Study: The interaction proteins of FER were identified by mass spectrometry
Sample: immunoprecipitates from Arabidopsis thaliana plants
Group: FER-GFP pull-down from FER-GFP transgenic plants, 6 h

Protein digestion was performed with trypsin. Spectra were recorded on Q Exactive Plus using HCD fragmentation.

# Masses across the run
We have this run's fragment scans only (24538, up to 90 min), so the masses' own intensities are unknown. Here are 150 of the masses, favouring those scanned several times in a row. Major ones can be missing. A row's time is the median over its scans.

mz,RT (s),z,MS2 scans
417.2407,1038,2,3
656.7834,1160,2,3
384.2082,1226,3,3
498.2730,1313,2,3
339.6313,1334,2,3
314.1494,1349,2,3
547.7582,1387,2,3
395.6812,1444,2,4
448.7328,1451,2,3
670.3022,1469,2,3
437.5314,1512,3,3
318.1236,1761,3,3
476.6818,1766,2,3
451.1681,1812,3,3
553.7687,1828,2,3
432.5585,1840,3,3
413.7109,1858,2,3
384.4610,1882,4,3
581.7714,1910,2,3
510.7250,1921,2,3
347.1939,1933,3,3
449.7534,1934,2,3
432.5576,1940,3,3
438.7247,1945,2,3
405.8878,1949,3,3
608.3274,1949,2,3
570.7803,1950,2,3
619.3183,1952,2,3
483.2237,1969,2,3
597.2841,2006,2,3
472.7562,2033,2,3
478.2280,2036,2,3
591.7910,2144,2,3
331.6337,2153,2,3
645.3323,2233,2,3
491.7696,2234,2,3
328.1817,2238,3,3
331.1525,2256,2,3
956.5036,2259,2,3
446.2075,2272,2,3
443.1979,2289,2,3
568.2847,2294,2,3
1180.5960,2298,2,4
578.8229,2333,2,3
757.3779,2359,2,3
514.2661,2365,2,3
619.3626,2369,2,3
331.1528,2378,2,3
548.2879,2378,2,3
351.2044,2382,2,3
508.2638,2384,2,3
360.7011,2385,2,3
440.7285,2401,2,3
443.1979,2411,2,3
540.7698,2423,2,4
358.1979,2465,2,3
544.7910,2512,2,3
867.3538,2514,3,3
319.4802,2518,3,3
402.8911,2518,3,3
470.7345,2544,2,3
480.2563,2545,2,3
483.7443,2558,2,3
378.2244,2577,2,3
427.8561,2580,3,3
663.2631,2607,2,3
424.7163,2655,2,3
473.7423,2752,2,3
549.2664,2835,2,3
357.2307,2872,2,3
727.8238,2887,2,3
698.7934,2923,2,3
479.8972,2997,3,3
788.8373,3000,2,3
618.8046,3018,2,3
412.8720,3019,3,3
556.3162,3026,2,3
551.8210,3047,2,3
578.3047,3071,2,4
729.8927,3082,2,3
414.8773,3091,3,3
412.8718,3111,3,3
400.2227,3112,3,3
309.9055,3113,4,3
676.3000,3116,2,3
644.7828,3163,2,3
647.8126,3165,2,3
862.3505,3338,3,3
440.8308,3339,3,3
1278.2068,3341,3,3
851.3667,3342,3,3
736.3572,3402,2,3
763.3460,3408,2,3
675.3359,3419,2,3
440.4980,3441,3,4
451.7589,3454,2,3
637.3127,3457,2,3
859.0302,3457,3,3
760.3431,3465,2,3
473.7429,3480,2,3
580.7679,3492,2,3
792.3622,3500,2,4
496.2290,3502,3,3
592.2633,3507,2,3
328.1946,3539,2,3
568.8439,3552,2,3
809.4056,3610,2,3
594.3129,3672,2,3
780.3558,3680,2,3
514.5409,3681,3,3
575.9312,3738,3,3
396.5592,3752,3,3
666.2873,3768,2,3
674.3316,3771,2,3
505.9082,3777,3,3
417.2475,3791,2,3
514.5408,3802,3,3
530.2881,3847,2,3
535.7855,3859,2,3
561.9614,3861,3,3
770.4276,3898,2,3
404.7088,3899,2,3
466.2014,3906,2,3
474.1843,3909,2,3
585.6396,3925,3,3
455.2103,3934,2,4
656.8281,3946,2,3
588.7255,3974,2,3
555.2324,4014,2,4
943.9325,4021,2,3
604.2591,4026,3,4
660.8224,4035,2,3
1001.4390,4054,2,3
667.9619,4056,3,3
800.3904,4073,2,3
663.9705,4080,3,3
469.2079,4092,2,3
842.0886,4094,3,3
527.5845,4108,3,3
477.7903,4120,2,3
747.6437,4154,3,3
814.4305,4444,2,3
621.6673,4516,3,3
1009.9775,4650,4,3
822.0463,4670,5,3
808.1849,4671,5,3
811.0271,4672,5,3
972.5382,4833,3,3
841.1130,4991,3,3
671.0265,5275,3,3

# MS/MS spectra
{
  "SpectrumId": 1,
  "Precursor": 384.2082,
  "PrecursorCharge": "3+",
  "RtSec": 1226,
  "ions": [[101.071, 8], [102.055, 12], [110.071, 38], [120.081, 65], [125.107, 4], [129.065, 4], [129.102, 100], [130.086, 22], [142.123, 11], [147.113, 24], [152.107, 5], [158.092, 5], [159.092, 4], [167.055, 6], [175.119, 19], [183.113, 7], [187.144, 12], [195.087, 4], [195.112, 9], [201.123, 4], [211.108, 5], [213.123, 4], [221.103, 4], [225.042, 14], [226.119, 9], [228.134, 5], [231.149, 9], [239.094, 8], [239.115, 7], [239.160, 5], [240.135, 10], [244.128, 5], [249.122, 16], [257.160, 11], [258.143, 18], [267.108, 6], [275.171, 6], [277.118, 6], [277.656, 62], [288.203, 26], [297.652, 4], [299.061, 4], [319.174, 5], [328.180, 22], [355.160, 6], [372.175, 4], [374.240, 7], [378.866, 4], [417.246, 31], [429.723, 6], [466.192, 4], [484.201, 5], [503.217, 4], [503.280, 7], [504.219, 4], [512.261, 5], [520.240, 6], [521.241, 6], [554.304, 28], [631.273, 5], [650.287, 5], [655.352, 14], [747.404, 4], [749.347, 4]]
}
Annotated peaks: 147.113 is y1+, 275.171 is y2+, 374.240 is y3+, 503.280 is y4+, 520.240 is b4+, 129.102 is y1-H2O+, 130.086 is y1-NH3+, 257.160 is y2-H2O+, 258.143 is y2-NH3+, 503.217 is b4-NH3+, 429.723 is b7-H2O++, 101.071 is Imm-Q, 102.055 is Imm-E, 120.081 is Imm-F
Likeliest peptide: KFEDKEVQK - 0.99
Protein: Heat shock 70 kDa protein BIP2 (BIP2, Q39043) (or a close relative)

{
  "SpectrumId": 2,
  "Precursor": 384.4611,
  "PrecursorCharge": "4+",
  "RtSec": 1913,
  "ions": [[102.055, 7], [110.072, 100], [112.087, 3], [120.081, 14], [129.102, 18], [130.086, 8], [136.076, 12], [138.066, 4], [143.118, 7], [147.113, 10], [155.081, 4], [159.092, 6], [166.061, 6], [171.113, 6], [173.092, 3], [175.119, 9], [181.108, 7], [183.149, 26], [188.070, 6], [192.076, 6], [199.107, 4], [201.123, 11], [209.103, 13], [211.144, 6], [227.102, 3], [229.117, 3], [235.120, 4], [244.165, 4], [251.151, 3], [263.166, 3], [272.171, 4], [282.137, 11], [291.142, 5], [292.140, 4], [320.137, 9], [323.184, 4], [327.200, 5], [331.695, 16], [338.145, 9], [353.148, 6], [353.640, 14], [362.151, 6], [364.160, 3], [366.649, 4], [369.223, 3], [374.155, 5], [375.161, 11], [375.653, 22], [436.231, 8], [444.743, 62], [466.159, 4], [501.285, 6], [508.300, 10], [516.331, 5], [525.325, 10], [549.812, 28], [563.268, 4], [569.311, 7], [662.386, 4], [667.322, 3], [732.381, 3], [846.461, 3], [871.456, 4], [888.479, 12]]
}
Annotated peaks: 175.119 is y1+, 272.171 is y2+, 525.325 is y4+, 263.166 is y4++, 662.386 is y5+, 331.695 is y5++, 888.479 is y7+, 444.743 is y7++, 501.285 is y8++, 549.812 is y9++, 229.117 is b2+, 508.300 is y4-NH3+, 323.184 is y5-NH3++, 871.456 is y7-NH3+, 436.231 is y7-NH3++, 201.123 is a2+, 181.108 is AH-CO internal, 183.149 is PI-CO internal, 199.107 is PE-CO internal, 209.103 is AH internal, 211.144 is PI internal, 227.102 is PE internal, 235.120 is HP internal, 320.137 is EAH-H2O internal, 338.145 is EAH internal, 364.160 is PEH internal, 102.055 is Imm-E, 110.072 is Imm-H, 112.087 is Imm-R-NH3
Likeliest peptide: VEAHPIPEHPRPR - 0.99
Protein: Geranylgeranyl diphosphate reductase, chloroplastic (CHLP, Q9CA67)

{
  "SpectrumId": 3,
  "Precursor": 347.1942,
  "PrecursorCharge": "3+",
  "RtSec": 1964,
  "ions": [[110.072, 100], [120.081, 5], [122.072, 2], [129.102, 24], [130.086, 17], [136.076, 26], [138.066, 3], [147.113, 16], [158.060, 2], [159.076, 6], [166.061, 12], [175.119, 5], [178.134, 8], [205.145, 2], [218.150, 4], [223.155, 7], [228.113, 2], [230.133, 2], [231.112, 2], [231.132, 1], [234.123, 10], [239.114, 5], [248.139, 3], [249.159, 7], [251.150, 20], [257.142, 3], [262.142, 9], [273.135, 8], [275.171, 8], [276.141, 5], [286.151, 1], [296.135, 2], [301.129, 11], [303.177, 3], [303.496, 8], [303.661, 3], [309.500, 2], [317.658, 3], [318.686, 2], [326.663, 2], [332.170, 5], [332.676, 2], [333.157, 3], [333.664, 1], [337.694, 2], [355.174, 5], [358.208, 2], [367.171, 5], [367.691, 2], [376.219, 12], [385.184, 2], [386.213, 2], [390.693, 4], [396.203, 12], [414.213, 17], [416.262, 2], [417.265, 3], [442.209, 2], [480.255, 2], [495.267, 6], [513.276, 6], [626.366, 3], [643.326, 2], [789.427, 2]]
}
Annotated peaks: 147.113 is y1+, 218.150 is y2+, 275.171 is y3+, 376.219 is y4+, 513.276 is y5+, 257.142 is y5++, 626.366 is y6+, 789.427 is y7+, 309.500 is y8+++, 251.150 is b2+, 414.213 is b3+, 129.102 is y1-H2O+, 130.086 is y1-NH3+, 358.208 is y4-H2O+, 495.267 is y5-H2O+, 248.139 is y5-H2O++, 396.203 is b3-H2O+, 223.155 is a2+, 159.076 is TG internal, 239.114 is HT internal, 273.135 is HY-CO internal, 296.135 is HTG internal, 301.129 is HY internal, 367.171 is HTGA internal, 110.072 is Imm-H, 136.076 is Imm-Y
Likeliest peptide: LHYLHTGAK - 0.99
Protein: Receptor-like protein kinase FERONIA (FER, Q9SCZ4) (or a close relative)

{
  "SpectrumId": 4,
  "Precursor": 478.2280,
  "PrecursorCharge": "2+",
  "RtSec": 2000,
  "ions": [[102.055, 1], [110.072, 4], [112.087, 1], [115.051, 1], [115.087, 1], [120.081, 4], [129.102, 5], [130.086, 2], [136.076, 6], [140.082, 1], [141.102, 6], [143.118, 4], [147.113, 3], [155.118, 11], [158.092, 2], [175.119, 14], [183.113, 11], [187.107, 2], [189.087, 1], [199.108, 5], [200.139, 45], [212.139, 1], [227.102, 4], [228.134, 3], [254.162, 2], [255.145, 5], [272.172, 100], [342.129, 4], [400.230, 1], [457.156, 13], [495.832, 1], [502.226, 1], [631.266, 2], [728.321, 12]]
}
Annotated peaks: 175.119 is y1+, 272.172 is y2+, 502.226 is y4+, 631.266 is y5+, 728.321 is y6+, 228.134 is b2+, 158.092 is y1-NH3+, 254.162 is y2-H2O+, 255.145 is y2-NH3+, 200.139 is a2+, 199.108 is PE-CO internal, 227.102 is PE internal, 342.129 is PED internal, 457.156 is PEDD internal, 102.055 is Imm-E, 112.087 is Imm-R-NH3
Likeliest peptide: NIPEDDPR - 0.99
Protein: Pyrophosphate-energized vacuolar membrane proton pump 1 (AVP1, P31414)

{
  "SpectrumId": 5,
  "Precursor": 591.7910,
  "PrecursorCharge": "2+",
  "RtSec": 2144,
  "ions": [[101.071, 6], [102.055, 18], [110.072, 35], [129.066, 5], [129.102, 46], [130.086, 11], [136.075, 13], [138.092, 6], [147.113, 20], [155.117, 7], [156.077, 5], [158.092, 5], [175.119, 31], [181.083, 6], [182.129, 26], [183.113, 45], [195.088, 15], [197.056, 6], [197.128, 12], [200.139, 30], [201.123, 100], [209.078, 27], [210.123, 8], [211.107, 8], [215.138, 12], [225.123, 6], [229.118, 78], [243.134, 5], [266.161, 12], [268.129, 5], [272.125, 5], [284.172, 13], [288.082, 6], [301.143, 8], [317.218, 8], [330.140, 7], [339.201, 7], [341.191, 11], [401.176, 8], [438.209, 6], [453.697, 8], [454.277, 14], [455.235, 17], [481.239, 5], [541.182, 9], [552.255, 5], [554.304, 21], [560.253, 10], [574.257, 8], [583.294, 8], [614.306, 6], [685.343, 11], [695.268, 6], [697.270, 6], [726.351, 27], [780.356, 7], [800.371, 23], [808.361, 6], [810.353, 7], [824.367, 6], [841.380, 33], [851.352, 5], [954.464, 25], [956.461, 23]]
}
Annotated peaks: 147.113 is y1+, 284.172 is y2+, 341.191 is y3+, 455.235 is y4+, 554.304 is y5+, 726.351 is y7+, 841.380 is y8+, 954.464 is y9+, 229.118 is b2+, 129.102 is y1-H2O+, 130.086 is y1-NH3+, 266.161 is y2-H2O+, 438.209 is y4-NH3+, 211.107 is b2-H2O+, 201.123 is a2+, 195.088 is GH internal, 215.138 is EL-CO internal, 225.123 is EL-H2O internal, 243.134 is EL internal, 272.125 is GDV internal, 288.082 is DGD internal, 102.055 is Imm-E, 110.072 is Imm-H
Likeliest peptide: VELDGDVNGHK - 0.99
Protein: Green fluorescent protein (GFP, P42212, Aequorea victoria)

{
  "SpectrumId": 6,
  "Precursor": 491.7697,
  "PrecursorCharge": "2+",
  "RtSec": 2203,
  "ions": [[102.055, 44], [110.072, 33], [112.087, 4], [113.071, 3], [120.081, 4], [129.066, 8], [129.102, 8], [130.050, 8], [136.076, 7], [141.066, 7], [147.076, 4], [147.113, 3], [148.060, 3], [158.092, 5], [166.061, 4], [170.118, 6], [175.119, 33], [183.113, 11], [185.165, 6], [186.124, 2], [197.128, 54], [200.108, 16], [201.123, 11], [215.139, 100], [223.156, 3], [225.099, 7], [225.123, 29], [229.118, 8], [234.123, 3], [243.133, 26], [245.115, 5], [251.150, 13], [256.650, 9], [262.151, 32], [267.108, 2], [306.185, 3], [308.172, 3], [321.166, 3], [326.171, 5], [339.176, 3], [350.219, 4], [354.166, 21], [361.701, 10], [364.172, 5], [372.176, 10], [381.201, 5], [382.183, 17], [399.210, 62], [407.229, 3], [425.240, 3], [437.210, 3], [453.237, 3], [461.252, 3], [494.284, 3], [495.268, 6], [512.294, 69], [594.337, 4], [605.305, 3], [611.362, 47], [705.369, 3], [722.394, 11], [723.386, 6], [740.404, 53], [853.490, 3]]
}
Annotated peaks: 175.119 is y1+, 262.151 is y2+, 399.210 is y3+, 512.294 is y4+, 256.650 is y4++, 611.362 is y5+, 306.185 is y5++, 740.404 is y6+, 853.490 is y7+, 243.133 is b2+, 372.176 is b3+, 158.092 is y1-NH3+, 381.201 is y3-H2O+, 382.183 is y3-NH3+, 494.284 is y4-H2O+, 495.268 is y4-NH3+, 594.337 is y5-NH3+, 722.394 is y6-H2O+, 361.701 is y6-H2O++, 225.123 is b2-H2O+, 354.166 is b3-H2O+, 453.237 is b4-H2O+, 102.055 is a1+, 215.139 is a2+, 201.123 is EV-CO internal, 223.156 is IH-CO internal, 225.099 is HS internal, 229.118 is EV internal, 251.150 is IH internal, 350.219 is VIH internal, 110.072 is Imm-H, 112.087 is Imm-R-NH3
Likeliest peptide: ELEVIHSR - 0.99
Protein: Chlorophyll a-b binding protein 2, chloroplastic (LHCB1.1, P0CJ48) (or a close relative)

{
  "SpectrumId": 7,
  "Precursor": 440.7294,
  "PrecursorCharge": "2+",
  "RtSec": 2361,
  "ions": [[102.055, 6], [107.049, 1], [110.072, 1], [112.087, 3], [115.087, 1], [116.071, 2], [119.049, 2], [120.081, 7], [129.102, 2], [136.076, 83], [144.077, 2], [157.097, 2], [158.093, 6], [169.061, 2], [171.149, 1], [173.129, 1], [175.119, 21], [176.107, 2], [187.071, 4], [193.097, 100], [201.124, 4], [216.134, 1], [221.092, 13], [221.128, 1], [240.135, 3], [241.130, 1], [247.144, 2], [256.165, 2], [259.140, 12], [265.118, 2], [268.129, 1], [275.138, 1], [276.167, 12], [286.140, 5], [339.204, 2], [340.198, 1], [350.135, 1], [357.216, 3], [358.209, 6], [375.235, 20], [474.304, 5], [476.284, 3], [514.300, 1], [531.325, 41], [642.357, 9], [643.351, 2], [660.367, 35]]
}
Annotated peaks: 175.119 is y1+, 276.167 is y2+, 375.235 is y3+, 474.304 is y4+, 531.325 is y5+, 660.367 is y6+, 221.092 is b2+, 350.135 is b3+, 158.093 is y1-NH3+, 259.140 is y2-NH3+, 358.209 is y3-NH3+, 514.300 is y5-NH3+, 642.357 is y6-H2O+, 193.097 is a2+, 129.102 is GV-CO internal, 157.097 is GV internal, 169.061 is EG-H2O internal, 173.129 is VT-CO internal, 187.071 is EG internal, 201.124 is VT internal, 256.165 is GVV internal, 268.129 is EGV-H2O internal, 286.140 is EGV internal, 357.216 is GVVT internal, 102.055 is Imm-E, 112.087 is Imm-R-NH3, 136.076 is Imm-Y
Likeliest peptide: GYEGVVTR - 0.99
Protein: Large ribosomal subunit protein uL3z (ARP1, P17094) (or a close relative)

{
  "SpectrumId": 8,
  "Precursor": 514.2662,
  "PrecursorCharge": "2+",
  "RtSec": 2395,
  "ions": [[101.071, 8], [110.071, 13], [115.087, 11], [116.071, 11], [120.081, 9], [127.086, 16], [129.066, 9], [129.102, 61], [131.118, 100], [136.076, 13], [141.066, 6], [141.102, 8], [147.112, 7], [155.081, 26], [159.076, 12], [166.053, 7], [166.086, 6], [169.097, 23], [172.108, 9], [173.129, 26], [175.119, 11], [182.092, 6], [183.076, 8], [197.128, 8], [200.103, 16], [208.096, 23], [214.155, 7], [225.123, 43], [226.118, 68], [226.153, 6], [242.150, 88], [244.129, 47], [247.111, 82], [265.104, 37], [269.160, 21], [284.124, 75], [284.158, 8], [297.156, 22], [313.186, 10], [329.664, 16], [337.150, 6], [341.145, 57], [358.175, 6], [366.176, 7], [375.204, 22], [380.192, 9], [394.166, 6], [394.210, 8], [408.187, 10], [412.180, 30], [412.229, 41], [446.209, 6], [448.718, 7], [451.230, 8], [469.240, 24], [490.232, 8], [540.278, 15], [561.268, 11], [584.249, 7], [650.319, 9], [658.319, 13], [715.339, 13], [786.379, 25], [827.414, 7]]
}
Annotated peaks: 247.111 is y2+, 375.204 is y3+, 490.232 is y4+, 561.268 is y5+, 658.319 is y6+, 329.664 is y6++, 715.339 is y7+, 358.175 is y7++, 786.379 is y8+, 242.150 is b2+, 313.186 is b3+, 448.718 is y9-H2O++, 225.123 is b2-NH3+, 214.155 is a2+, 226.118 is AGP internal, 284.124 is PAD internal, 297.156 is AGPA internal, 341.145 is GPAD internal, 101.071 is Imm-Q
Likeliest peptide: IQAGPADKPM - 0.99
Protein: Heat shock 70 kDa protein 1 (HSP70-1, P22953)

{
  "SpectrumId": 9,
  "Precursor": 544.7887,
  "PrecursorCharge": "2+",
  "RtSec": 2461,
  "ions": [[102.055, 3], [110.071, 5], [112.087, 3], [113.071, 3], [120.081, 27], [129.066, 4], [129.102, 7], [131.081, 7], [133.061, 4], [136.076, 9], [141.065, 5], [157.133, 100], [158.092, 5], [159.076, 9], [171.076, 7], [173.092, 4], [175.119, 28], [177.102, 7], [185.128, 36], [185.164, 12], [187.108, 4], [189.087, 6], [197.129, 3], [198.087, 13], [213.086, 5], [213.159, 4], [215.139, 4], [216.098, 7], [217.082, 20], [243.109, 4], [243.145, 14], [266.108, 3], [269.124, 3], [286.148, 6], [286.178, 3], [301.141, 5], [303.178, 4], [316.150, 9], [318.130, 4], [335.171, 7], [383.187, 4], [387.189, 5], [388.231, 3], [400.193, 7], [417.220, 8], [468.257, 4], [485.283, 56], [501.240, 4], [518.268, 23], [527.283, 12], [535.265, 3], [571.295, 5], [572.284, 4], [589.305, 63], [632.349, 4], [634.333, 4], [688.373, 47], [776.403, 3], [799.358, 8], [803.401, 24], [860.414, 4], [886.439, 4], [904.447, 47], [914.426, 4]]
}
Annotated peaks: 175.119 is y1+, 303.178 is y2+, 417.220 is y3+, 518.268 is y4+, 589.305 is y5+, 688.373 is y6+, 803.401 is y7+, 904.447 is y8+, 185.128 is b2+, 286.178 is b3+, 158.092 is y1-NH3+, 286.148 is y2-NH3+, 400.193 is y3-NH3+, 501.240 is y4-NH3+, 571.295 is y5-H2O+, 572.284 is y5-NH3+, 886.439 is y8-H2O+, 157.133 is a2+, 173.092 is AT internal, 189.087 is TD-CO internal, 197.129 is IT-H2O internal, 198.087 is TN-H2O internal, 215.139 is IT internal, 216.098 is TN internal, 217.082 is TD internal, 243.109 is NQ internal, 316.150 is TDV internal, 387.189 is TDVA internal, 112.087 is Imm-R-NH3
Likeliest peptide: AITDVATNQR - 0.99
Protein: Translocase of chloroplast 33, chloroplastic (TOC33, O23680)

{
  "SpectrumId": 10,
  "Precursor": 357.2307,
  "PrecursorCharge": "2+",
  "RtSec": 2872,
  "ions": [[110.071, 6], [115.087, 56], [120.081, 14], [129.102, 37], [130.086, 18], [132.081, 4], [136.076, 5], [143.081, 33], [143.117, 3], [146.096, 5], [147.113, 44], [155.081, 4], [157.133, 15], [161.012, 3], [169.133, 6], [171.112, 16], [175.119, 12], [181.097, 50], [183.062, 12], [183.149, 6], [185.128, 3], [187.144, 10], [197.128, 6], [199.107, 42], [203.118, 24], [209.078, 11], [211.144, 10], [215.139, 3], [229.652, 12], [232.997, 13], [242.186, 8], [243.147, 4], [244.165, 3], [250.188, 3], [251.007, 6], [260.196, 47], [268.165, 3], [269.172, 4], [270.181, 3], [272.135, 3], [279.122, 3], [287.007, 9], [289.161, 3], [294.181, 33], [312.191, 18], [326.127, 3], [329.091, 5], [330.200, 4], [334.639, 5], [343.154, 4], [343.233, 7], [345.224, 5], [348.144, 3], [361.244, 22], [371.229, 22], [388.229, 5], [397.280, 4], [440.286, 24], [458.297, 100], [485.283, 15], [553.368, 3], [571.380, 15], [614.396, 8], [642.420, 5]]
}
Annotated peaks: 147.113 is y1+, 260.196 is y2+, 361.244 is y3+, 458.297 is y4+, 229.652 is y4++, 571.380 is y5+, 642.420 is y6+, 143.081 is b2+, 129.102 is y1-H2O+, 130.086 is y1-NH3+, 242.186 is y2-H2O+, 343.233 is y3-H2O+, 440.286 is y4-H2O+, 553.368 is y5-H2O+, 115.087 is a2+, 157.133 is AI-CO internal, 171.112 is PT-CO internal, 181.097 is PT-H2O internal, 183.149 is IP-CO internal, 185.128 is AI internal, 187.144 is TI-CO internal, 197.128 is TI-H2O internal, 199.107 is PT internal, 211.144 is IP internal, 215.139 is TI internal, 294.181 is IPT-H2O internal, 312.191 is IPT internal
Likeliest peptide: AAIPTIK - 0.99
Protein: Phosphoglycerate kinase 1, chloroplastic (PGK1, Q9LD57) (or a close relative)

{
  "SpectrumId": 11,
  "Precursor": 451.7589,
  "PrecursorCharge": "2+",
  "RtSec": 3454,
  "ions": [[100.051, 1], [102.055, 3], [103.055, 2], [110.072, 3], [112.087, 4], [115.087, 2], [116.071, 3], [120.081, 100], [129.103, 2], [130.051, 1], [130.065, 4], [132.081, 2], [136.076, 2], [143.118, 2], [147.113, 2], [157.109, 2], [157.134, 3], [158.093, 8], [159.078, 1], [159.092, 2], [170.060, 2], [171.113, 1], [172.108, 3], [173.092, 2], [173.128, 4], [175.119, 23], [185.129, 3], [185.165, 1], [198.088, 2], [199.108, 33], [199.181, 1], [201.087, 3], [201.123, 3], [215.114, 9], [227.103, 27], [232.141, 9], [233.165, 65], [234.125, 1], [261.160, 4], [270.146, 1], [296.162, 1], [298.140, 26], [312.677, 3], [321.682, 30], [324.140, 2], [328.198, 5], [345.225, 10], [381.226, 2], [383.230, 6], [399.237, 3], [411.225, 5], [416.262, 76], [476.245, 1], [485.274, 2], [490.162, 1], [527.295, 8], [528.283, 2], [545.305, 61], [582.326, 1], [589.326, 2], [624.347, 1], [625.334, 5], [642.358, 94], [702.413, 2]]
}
Annotated peaks: 175.119 is y1+, 232.141 is y2+, 345.225 is y3+, 416.262 is y4+, 545.305 is y5+, 642.358 is y6+, 321.682 is y6++, 261.160 is b2+, 157.109 is y1-H2O+, 158.093 is y1-NH3+, 215.114 is y2-NH3+, 328.198 is y3-NH3+, 399.237 is y4-NH3+, 527.295 is y5-H2O+, 528.283 is y5-NH3+, 624.347 is y6-H2O+, 625.334 is y6-NH3+, 312.677 is y6-H2O++, 233.165 is a2+, 143.118 is IG-CO internal, 157.134 is AI-CO internal, 171.113 is IG internal, 173.092 is EA-CO internal, 185.129 is AI internal, 199.108 is PE-CO internal, 201.087 is EA internal, 227.103 is PE internal, 298.140 is PEA internal, 411.225 is IPEA internal, 102.055 is Imm-E, 112.087 is Imm-R-NH3, 120.081 is Imm-F
Likeliest peptide: FIPEAIGR - 0.99
Protein: Small ribosomal subunit protein eS1z (RPS3AA, Q9CAV0) (or a close relative)

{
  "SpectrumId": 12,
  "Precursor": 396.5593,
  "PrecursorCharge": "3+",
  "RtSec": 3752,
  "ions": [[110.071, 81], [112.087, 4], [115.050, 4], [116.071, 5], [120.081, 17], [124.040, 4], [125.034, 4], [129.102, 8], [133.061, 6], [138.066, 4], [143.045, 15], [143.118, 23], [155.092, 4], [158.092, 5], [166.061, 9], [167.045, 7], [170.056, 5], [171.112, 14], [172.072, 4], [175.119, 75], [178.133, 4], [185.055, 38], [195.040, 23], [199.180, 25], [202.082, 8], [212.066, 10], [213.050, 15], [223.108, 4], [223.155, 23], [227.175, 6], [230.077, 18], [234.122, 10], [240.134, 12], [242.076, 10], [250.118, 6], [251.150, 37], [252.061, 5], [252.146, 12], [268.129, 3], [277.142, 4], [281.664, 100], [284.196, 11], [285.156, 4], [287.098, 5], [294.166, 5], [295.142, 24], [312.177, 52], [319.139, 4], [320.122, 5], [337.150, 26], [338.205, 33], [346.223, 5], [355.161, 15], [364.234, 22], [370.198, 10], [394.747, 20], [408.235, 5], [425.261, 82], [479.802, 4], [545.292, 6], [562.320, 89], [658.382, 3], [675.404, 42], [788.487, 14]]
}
Annotated peaks: 175.119 is y1+, 312.177 is y2+, 425.261 is y3+, 562.320 is y4+, 281.664 is y4++, 675.404 is y5+, 338.205 is y5++, 788.487 is y6+, 394.747 is y6++, 479.802 is y8++, 230.077 is b2+, 287.098 is b3+, 158.092 is y1-NH3+, 294.166 is y2-H2O+, 408.235 is y3-NH3+, 545.292 is y4-NH3+, 658.382 is y5-NH3+, 212.066 is b2-H2O+, 213.050 is b2-NH3+, 202.082 is a2+, 143.118 is GL-CO internal, 171.112 is GL internal, 172.072 is NG internal, 199.180 is LL-CO internal, 223.155 is LH-CO internal, 227.175 is LL internal, 251.150 is LH internal, 284.196 is GLL internal, 285.156 is NGL internal, 364.234 is LLH internal, 110.071 is Imm-H, 112.087 is Imm-R-NH3
Likeliest peptide: DNGLLLHIHR - 0.99
Protein: Ribulose bisphosphate carboxylase large chain (rbcL, O03042)

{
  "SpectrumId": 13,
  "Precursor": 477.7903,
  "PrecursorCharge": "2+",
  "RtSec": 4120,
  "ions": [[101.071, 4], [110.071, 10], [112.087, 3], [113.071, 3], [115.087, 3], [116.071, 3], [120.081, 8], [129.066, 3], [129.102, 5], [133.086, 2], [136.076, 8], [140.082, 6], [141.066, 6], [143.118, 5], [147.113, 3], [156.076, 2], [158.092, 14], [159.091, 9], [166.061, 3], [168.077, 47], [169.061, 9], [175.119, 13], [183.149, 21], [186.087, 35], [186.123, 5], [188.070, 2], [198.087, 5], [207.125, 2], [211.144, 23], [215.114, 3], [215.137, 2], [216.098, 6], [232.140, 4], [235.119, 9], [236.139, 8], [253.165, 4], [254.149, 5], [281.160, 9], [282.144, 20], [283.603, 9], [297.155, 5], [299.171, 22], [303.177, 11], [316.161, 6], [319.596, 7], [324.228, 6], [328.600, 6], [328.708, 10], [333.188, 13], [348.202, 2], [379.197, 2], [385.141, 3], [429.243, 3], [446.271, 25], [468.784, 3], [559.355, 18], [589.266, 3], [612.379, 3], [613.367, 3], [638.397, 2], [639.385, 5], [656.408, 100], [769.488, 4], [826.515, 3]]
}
Annotated peaks: 175.119 is y1+, 232.140 is y2+, 333.188 is y3+, 446.271 is y4+, 559.355 is y5+, 656.408 is y6+, 328.708 is y6++, 769.488 is y7+, 826.515 is y8+, 186.087 is b2+, 299.171 is b3+, 215.114 is y2-NH3+, 316.161 is y3-NH3+, 429.243 is y4-NH3+, 638.397 is y6-H2O+, 639.385 is y6-NH3+, 168.077 is b2-H2O+, 169.061 is b2-NH3+, 281.160 is b3-H2O+, 282.144 is b3-NH3+, 379.197 is b4-NH3+, 101.071 is a1+, 158.092 is a2+, 468.784 is p-H2O++, 183.149 is IP-CO internal, 211.144 is IP internal, 215.137 is IT internal, 324.228 is IPL internal, 112.087 is Imm-R-NH3
Likeliest peptide: QGIPLITGR - 0.99
Protein: Cytochrome b559 subunit alpha (psbE, P56779)

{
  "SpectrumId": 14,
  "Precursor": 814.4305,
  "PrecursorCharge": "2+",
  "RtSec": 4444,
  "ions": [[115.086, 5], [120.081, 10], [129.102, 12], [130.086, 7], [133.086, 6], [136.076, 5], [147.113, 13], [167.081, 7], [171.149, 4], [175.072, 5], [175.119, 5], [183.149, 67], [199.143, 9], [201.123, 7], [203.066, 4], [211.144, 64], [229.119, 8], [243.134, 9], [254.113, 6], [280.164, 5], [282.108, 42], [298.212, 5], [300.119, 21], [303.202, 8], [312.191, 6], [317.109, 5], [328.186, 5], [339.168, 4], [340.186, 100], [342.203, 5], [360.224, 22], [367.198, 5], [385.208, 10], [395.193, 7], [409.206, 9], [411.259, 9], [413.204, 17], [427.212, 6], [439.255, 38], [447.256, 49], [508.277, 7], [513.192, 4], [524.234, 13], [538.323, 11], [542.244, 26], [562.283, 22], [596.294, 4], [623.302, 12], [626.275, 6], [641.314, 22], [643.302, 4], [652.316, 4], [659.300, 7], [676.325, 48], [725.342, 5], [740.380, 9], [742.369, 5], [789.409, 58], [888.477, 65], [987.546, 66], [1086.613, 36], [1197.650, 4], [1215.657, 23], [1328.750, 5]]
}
Annotated peaks: 147.113 is y1+, 303.202 is y3+, 360.224 is y4+, 447.256 is y5+, 562.283 is y6+, 676.325 is y7+, 789.409 is y8+, 888.477 is y9+, 987.546 is y10+, 1086.613 is y11+, 1215.657 is y12+, 1328.750 is y13+, 203.066 is b2+, 300.119 is b3+, 413.204 is b4+, 542.244 is b5+, 641.314 is b6+, 740.380 is b7+, 129.102 is y1-H2O+, 130.086 is y1-NH3+, 659.300 is y7-NH3+, 1197.650 is y12-H2O+, 282.108 is b3-H2O+, 395.193 is b4-H2O+, 524.234 is b5-H2O+, 623.302 is b6-H2O+, 175.072 is a2+, 385.208 is a4+, 171.149 is VV-CO internal, 183.149 is PL-CO internal, 199.143 is VV internal, 201.123 is EV-CO internal, 211.144 is PL internal, 229.119 is EV internal, 243.134 is LE internal, 298.212 is VVV internal, 317.109 is NDS internal, 328.186 is EVV internal, 340.186 is PLE internal, 342.203 is LEV internal, 439.255 is PLEV internal, 538.323 is PLEVV internal
Likeliest peptide: DSPLEVVVLNDSGGVK - 0.99
Protein: Glyceraldehyde-3-phosphate dehydrogenase GAPB, chloroplastic (GAPB, P25857)

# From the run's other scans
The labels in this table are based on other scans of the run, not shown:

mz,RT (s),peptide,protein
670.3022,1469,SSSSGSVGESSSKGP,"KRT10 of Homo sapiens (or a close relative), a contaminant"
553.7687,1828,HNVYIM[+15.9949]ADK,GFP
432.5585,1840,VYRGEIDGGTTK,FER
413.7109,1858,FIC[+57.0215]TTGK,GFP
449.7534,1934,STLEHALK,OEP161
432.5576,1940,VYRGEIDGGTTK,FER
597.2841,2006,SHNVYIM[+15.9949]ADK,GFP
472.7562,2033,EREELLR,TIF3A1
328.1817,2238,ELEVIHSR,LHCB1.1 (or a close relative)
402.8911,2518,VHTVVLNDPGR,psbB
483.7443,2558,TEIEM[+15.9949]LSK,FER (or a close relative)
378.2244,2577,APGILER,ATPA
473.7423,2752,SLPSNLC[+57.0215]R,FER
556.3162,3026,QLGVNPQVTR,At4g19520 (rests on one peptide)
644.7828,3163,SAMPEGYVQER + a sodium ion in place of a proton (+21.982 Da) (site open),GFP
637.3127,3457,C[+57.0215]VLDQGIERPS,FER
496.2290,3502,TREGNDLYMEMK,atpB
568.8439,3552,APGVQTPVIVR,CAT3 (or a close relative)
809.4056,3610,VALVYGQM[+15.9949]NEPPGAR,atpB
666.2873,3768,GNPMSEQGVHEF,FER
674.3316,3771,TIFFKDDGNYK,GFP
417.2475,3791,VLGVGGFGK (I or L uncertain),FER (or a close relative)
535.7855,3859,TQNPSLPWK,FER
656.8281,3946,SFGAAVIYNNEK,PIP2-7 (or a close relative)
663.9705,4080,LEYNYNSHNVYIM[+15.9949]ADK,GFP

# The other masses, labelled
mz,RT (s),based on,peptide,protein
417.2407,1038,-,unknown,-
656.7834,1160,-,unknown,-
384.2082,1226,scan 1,KFEDKEVQK,BIP2 (or a close relative)
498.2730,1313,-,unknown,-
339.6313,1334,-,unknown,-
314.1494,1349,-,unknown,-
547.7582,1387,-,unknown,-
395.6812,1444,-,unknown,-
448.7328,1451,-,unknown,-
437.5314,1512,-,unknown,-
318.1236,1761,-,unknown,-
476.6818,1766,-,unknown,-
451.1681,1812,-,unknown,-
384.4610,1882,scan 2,VEAHPIPEHPRPR,CHLP
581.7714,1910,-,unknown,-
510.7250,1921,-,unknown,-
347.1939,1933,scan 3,LHYLHTGAK,FER (or a close relative)
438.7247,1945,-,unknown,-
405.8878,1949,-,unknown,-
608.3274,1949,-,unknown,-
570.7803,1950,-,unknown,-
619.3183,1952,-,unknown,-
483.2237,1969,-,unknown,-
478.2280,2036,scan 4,NIPEDDPR,AVP1
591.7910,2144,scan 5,VELDGDVNGHK,GFP
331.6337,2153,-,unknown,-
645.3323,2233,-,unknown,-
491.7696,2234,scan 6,ELEVIHSR,LHCB1.1 (or a close relative)
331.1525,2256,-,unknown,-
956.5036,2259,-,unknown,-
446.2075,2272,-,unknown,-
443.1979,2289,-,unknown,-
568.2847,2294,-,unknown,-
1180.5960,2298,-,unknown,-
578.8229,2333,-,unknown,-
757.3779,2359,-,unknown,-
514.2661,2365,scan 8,IQAGPADKPM,HSP70-1
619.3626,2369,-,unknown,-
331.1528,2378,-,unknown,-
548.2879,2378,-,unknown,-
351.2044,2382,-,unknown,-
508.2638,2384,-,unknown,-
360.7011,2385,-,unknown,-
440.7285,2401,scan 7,GYEGVVTR,ARP1 (or a close relative)
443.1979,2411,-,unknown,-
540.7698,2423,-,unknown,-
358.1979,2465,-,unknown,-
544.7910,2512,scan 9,AITDVATNQR,TOC33
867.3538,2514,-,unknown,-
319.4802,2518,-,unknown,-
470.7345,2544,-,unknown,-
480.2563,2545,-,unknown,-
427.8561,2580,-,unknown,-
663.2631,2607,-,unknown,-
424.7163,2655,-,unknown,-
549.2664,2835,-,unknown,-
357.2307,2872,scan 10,AAIPTIK,PGK1 (or a close relative)
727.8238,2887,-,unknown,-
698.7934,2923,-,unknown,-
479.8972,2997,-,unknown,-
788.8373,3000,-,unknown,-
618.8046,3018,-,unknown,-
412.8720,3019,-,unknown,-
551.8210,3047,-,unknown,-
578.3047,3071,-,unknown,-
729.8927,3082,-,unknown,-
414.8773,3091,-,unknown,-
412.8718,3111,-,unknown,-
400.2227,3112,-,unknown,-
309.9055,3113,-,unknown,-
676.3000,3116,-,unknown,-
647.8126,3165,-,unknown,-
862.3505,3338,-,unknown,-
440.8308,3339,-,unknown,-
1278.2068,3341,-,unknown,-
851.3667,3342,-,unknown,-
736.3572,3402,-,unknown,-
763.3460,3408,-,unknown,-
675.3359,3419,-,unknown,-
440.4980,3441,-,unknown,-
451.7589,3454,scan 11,FIPEAIGR,RPS3AA (or a close relative)
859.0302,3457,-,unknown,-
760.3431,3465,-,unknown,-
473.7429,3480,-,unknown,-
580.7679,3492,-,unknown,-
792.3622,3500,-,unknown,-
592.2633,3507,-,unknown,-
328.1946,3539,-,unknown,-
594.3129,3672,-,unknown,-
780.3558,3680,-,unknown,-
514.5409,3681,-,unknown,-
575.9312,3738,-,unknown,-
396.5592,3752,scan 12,DNGLLLHIHR,rbcL
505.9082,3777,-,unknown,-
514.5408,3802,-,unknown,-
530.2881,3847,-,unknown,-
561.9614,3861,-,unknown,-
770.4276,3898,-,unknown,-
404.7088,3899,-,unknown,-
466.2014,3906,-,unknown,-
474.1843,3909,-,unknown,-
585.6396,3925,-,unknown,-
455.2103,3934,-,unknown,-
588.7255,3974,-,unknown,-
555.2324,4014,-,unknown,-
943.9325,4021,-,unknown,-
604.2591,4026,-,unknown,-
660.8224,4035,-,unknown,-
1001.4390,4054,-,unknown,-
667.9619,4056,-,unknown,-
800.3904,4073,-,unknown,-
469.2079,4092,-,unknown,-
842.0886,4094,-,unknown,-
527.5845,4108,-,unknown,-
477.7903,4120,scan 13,QGIPLITGR,psbE
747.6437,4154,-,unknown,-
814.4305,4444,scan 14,DSPLEVVVLNDSGGVK,GAPB
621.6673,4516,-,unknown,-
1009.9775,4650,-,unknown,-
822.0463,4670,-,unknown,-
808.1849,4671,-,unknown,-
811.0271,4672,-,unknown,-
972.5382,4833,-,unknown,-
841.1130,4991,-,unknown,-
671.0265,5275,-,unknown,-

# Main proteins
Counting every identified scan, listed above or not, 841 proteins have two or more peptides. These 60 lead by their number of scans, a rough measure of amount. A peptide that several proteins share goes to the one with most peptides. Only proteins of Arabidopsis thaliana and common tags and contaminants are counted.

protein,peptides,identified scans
"Receptor-like protein kinase FERONIA (FER, Q9SCZ4)",194,494
"Green fluorescent protein (GFP, P42212, Aequorea victoria)",74,340
"Ribulose bisphosphate carboxylase large chain (rbcL, O03042)",72,133
"Keratin, type I cytoskeletal 10 (KRT10, P13645, Homo sapiens), a common contaminant",60,104
"Keratin, type II cytoskeletal 1 (KRT1, P04264, Homo sapiens), a common contaminant",63,100
"Glyceraldehyde-3-phosphate dehydrogenase GAPC1, cytosolic (GAPC1, P25858)",54,84
"Ribulose bisphosphate carboxylase/oxygenase activase, chloroplastic (RCA, P10896)",56,83
"Keratin, type II cytoskeletal 2 epidermal (KRT2, P35908, Homo sapiens), a common contaminant",52,69
"ATP synthase subunit beta, chloroplastic (atpB, P19366)",45,69
"Trypsin (P00761, Sus scrofa), a common contaminant",39,67
"Heat shock 70 kDa protein 1 (HSP70-1, P22953)",48,61
"Elongation factor 1-alpha 1 (A1, P0DH99)",43,60
"ATPase 1, plasma membrane-type (AHA1, P20649)",45,56
"Transketolase-1, chloroplastic (TKL-1, Q8RWV0)",36,51
"5-methyltetrahydropteroyltriglutamate--homocysteine methyltransferase 1 (MS1, O50008)",35,51
"Glyceraldehyde-3-phosphate dehydrogenase GAPA1, chloroplastic (GAPA1, P25856)",35,48
"Elongation factor Tu, chloroplastic (TUFA, P17745)",33,45
"Heat shock protein 90-2 (HSP90-2, P55737)",33,41
"ATP synthase subunit alpha, chloroplastic (atpA, P56757)",29,40
"S-adenosylmethionine synthase 3 (METK3, Q9SJL8)",28,39
"Elongation factor 2 (LOS1, Q9ASR1)",27,36
"Tubulin beta-3 chain (TUBB3, Q9ASR0)",25,35
"Actin-8 (ACT8, Q96293) (or a close relative)",23,31
"Chaperone protein ClpC1, chloroplastic (CLPC1, Q9FI56)",24,30
"Eukaryotic initiation factor 4A-1 (EIF4A1, P41376)",21,30
"Endoplasmin homolog (HSP90-7, Q9STX5)",25,29
"Heat shock 70 kDa protein BIP2 (BIP2, Q39043)",22,29
"Glyceraldehyde-3-phosphate dehydrogenase GAPB, chloroplastic (GAPB, P25857)",23,28
"Photosystem II CP47 reaction center protein (psbB, P56777)",20,28
"ATP synthase gamma chain 1, chloroplastic (ATPC1, Q01908)",19,28
"ATP synthase subunit beta-1, mitochondrial (At5g08670, P83483) (or a close relative)",23,27
"Chaperonin 60 subunit beta 1, chloroplastic (CPN60B1, P21240)",22,27
"Phosphoglycerate kinase 1, chloroplastic (PGK1, Q9LD57)",21,27
"Beta-glucosidase 23 (BGLU23, Q9SR37)",18,26
"ADP,ATP carrier protein 1, mitochondrial (AAC1, P31167)",15,26
"Chaperonin 60 subunit alpha 1, chloroplastic (CPN60A1, P21238)",21,25
"Ribulose bisphosphate carboxylase small subunit 1A, chloroplastic (RBCS-1A, P10795)",13,25
"Tubulin alpha-2 chain (TUBA2, B9DGT7)",22,24
"Chlorophyll a-b binding protein 2, chloroplastic (LHCB1.1, P0CJ48) (or a close relative)",18,24
"Photosystem II CP43 reaction center protein (psbC, P56778)",17,22
"ATP synthase subunit alpha, mitochondrial (ATPA, P92549)",16,22
"Photosystem II protein D1 (psbA, P83755)",11,22
"Ubiquitin-ribosomal protein eL40z fusion protein (RPL40A, B9DHA6) (or a close relative)",6,22
"Chlorophyll a-b binding protein CP26, chloroplastic (LHCB5, Q9XF89)",19,21
"Large ribosomal subunit protein uL4z (RPL4A, Q9SF40)",18,21
"Beta carbonic anhydrase 2, chloroplastic (BCA2, P42737)",18,21
"Probable mitochondrial-processing peptidase subunit beta, mitochondrial (MPPbeta, Q42290)",17,21
"ABC transporter G family member 36 (ABCG36, Q9XIE2)",17,20
"Glutamine synthetase, chloroplastic/mitochondrial (GLN2, Q43127)",16,20
"Photosystem I P700 chlorophyll a apoprotein A1 (psaA, P56766)",15,20
"Coatomer subunit alpha-1 (At1g62020, Q94A40)",17,19
"Catalase-3 (CAT3, Q42547)",16,19
"14-3-3-like protein GF14 chi (GRF1, P42643)",15,19
"Calnexin homolog 1 (CNX1, P29402)",14,19
"Lipoxygenase 2, chloroplastic (LOX2, P38418)",13,19
"Heat shock 70 kDa protein 15 (HSP70-15, F4HQD4)",14,18
"Heat shock 70 kDa protein 6, chloroplastic (HSP70-6, Q9STW6)",16,17
"Heat shock protein 90-5, chloroplastic (HSP90-5, Q9SIF2)",14,17
"Probable mitochondrial-processing peptidase subunit alpha-1, mitochondrial (MPPalpha1, Q9ZU25)",14,17
"Small ribosomal subunit protein uS7y (RPS5B, P51427)",13,17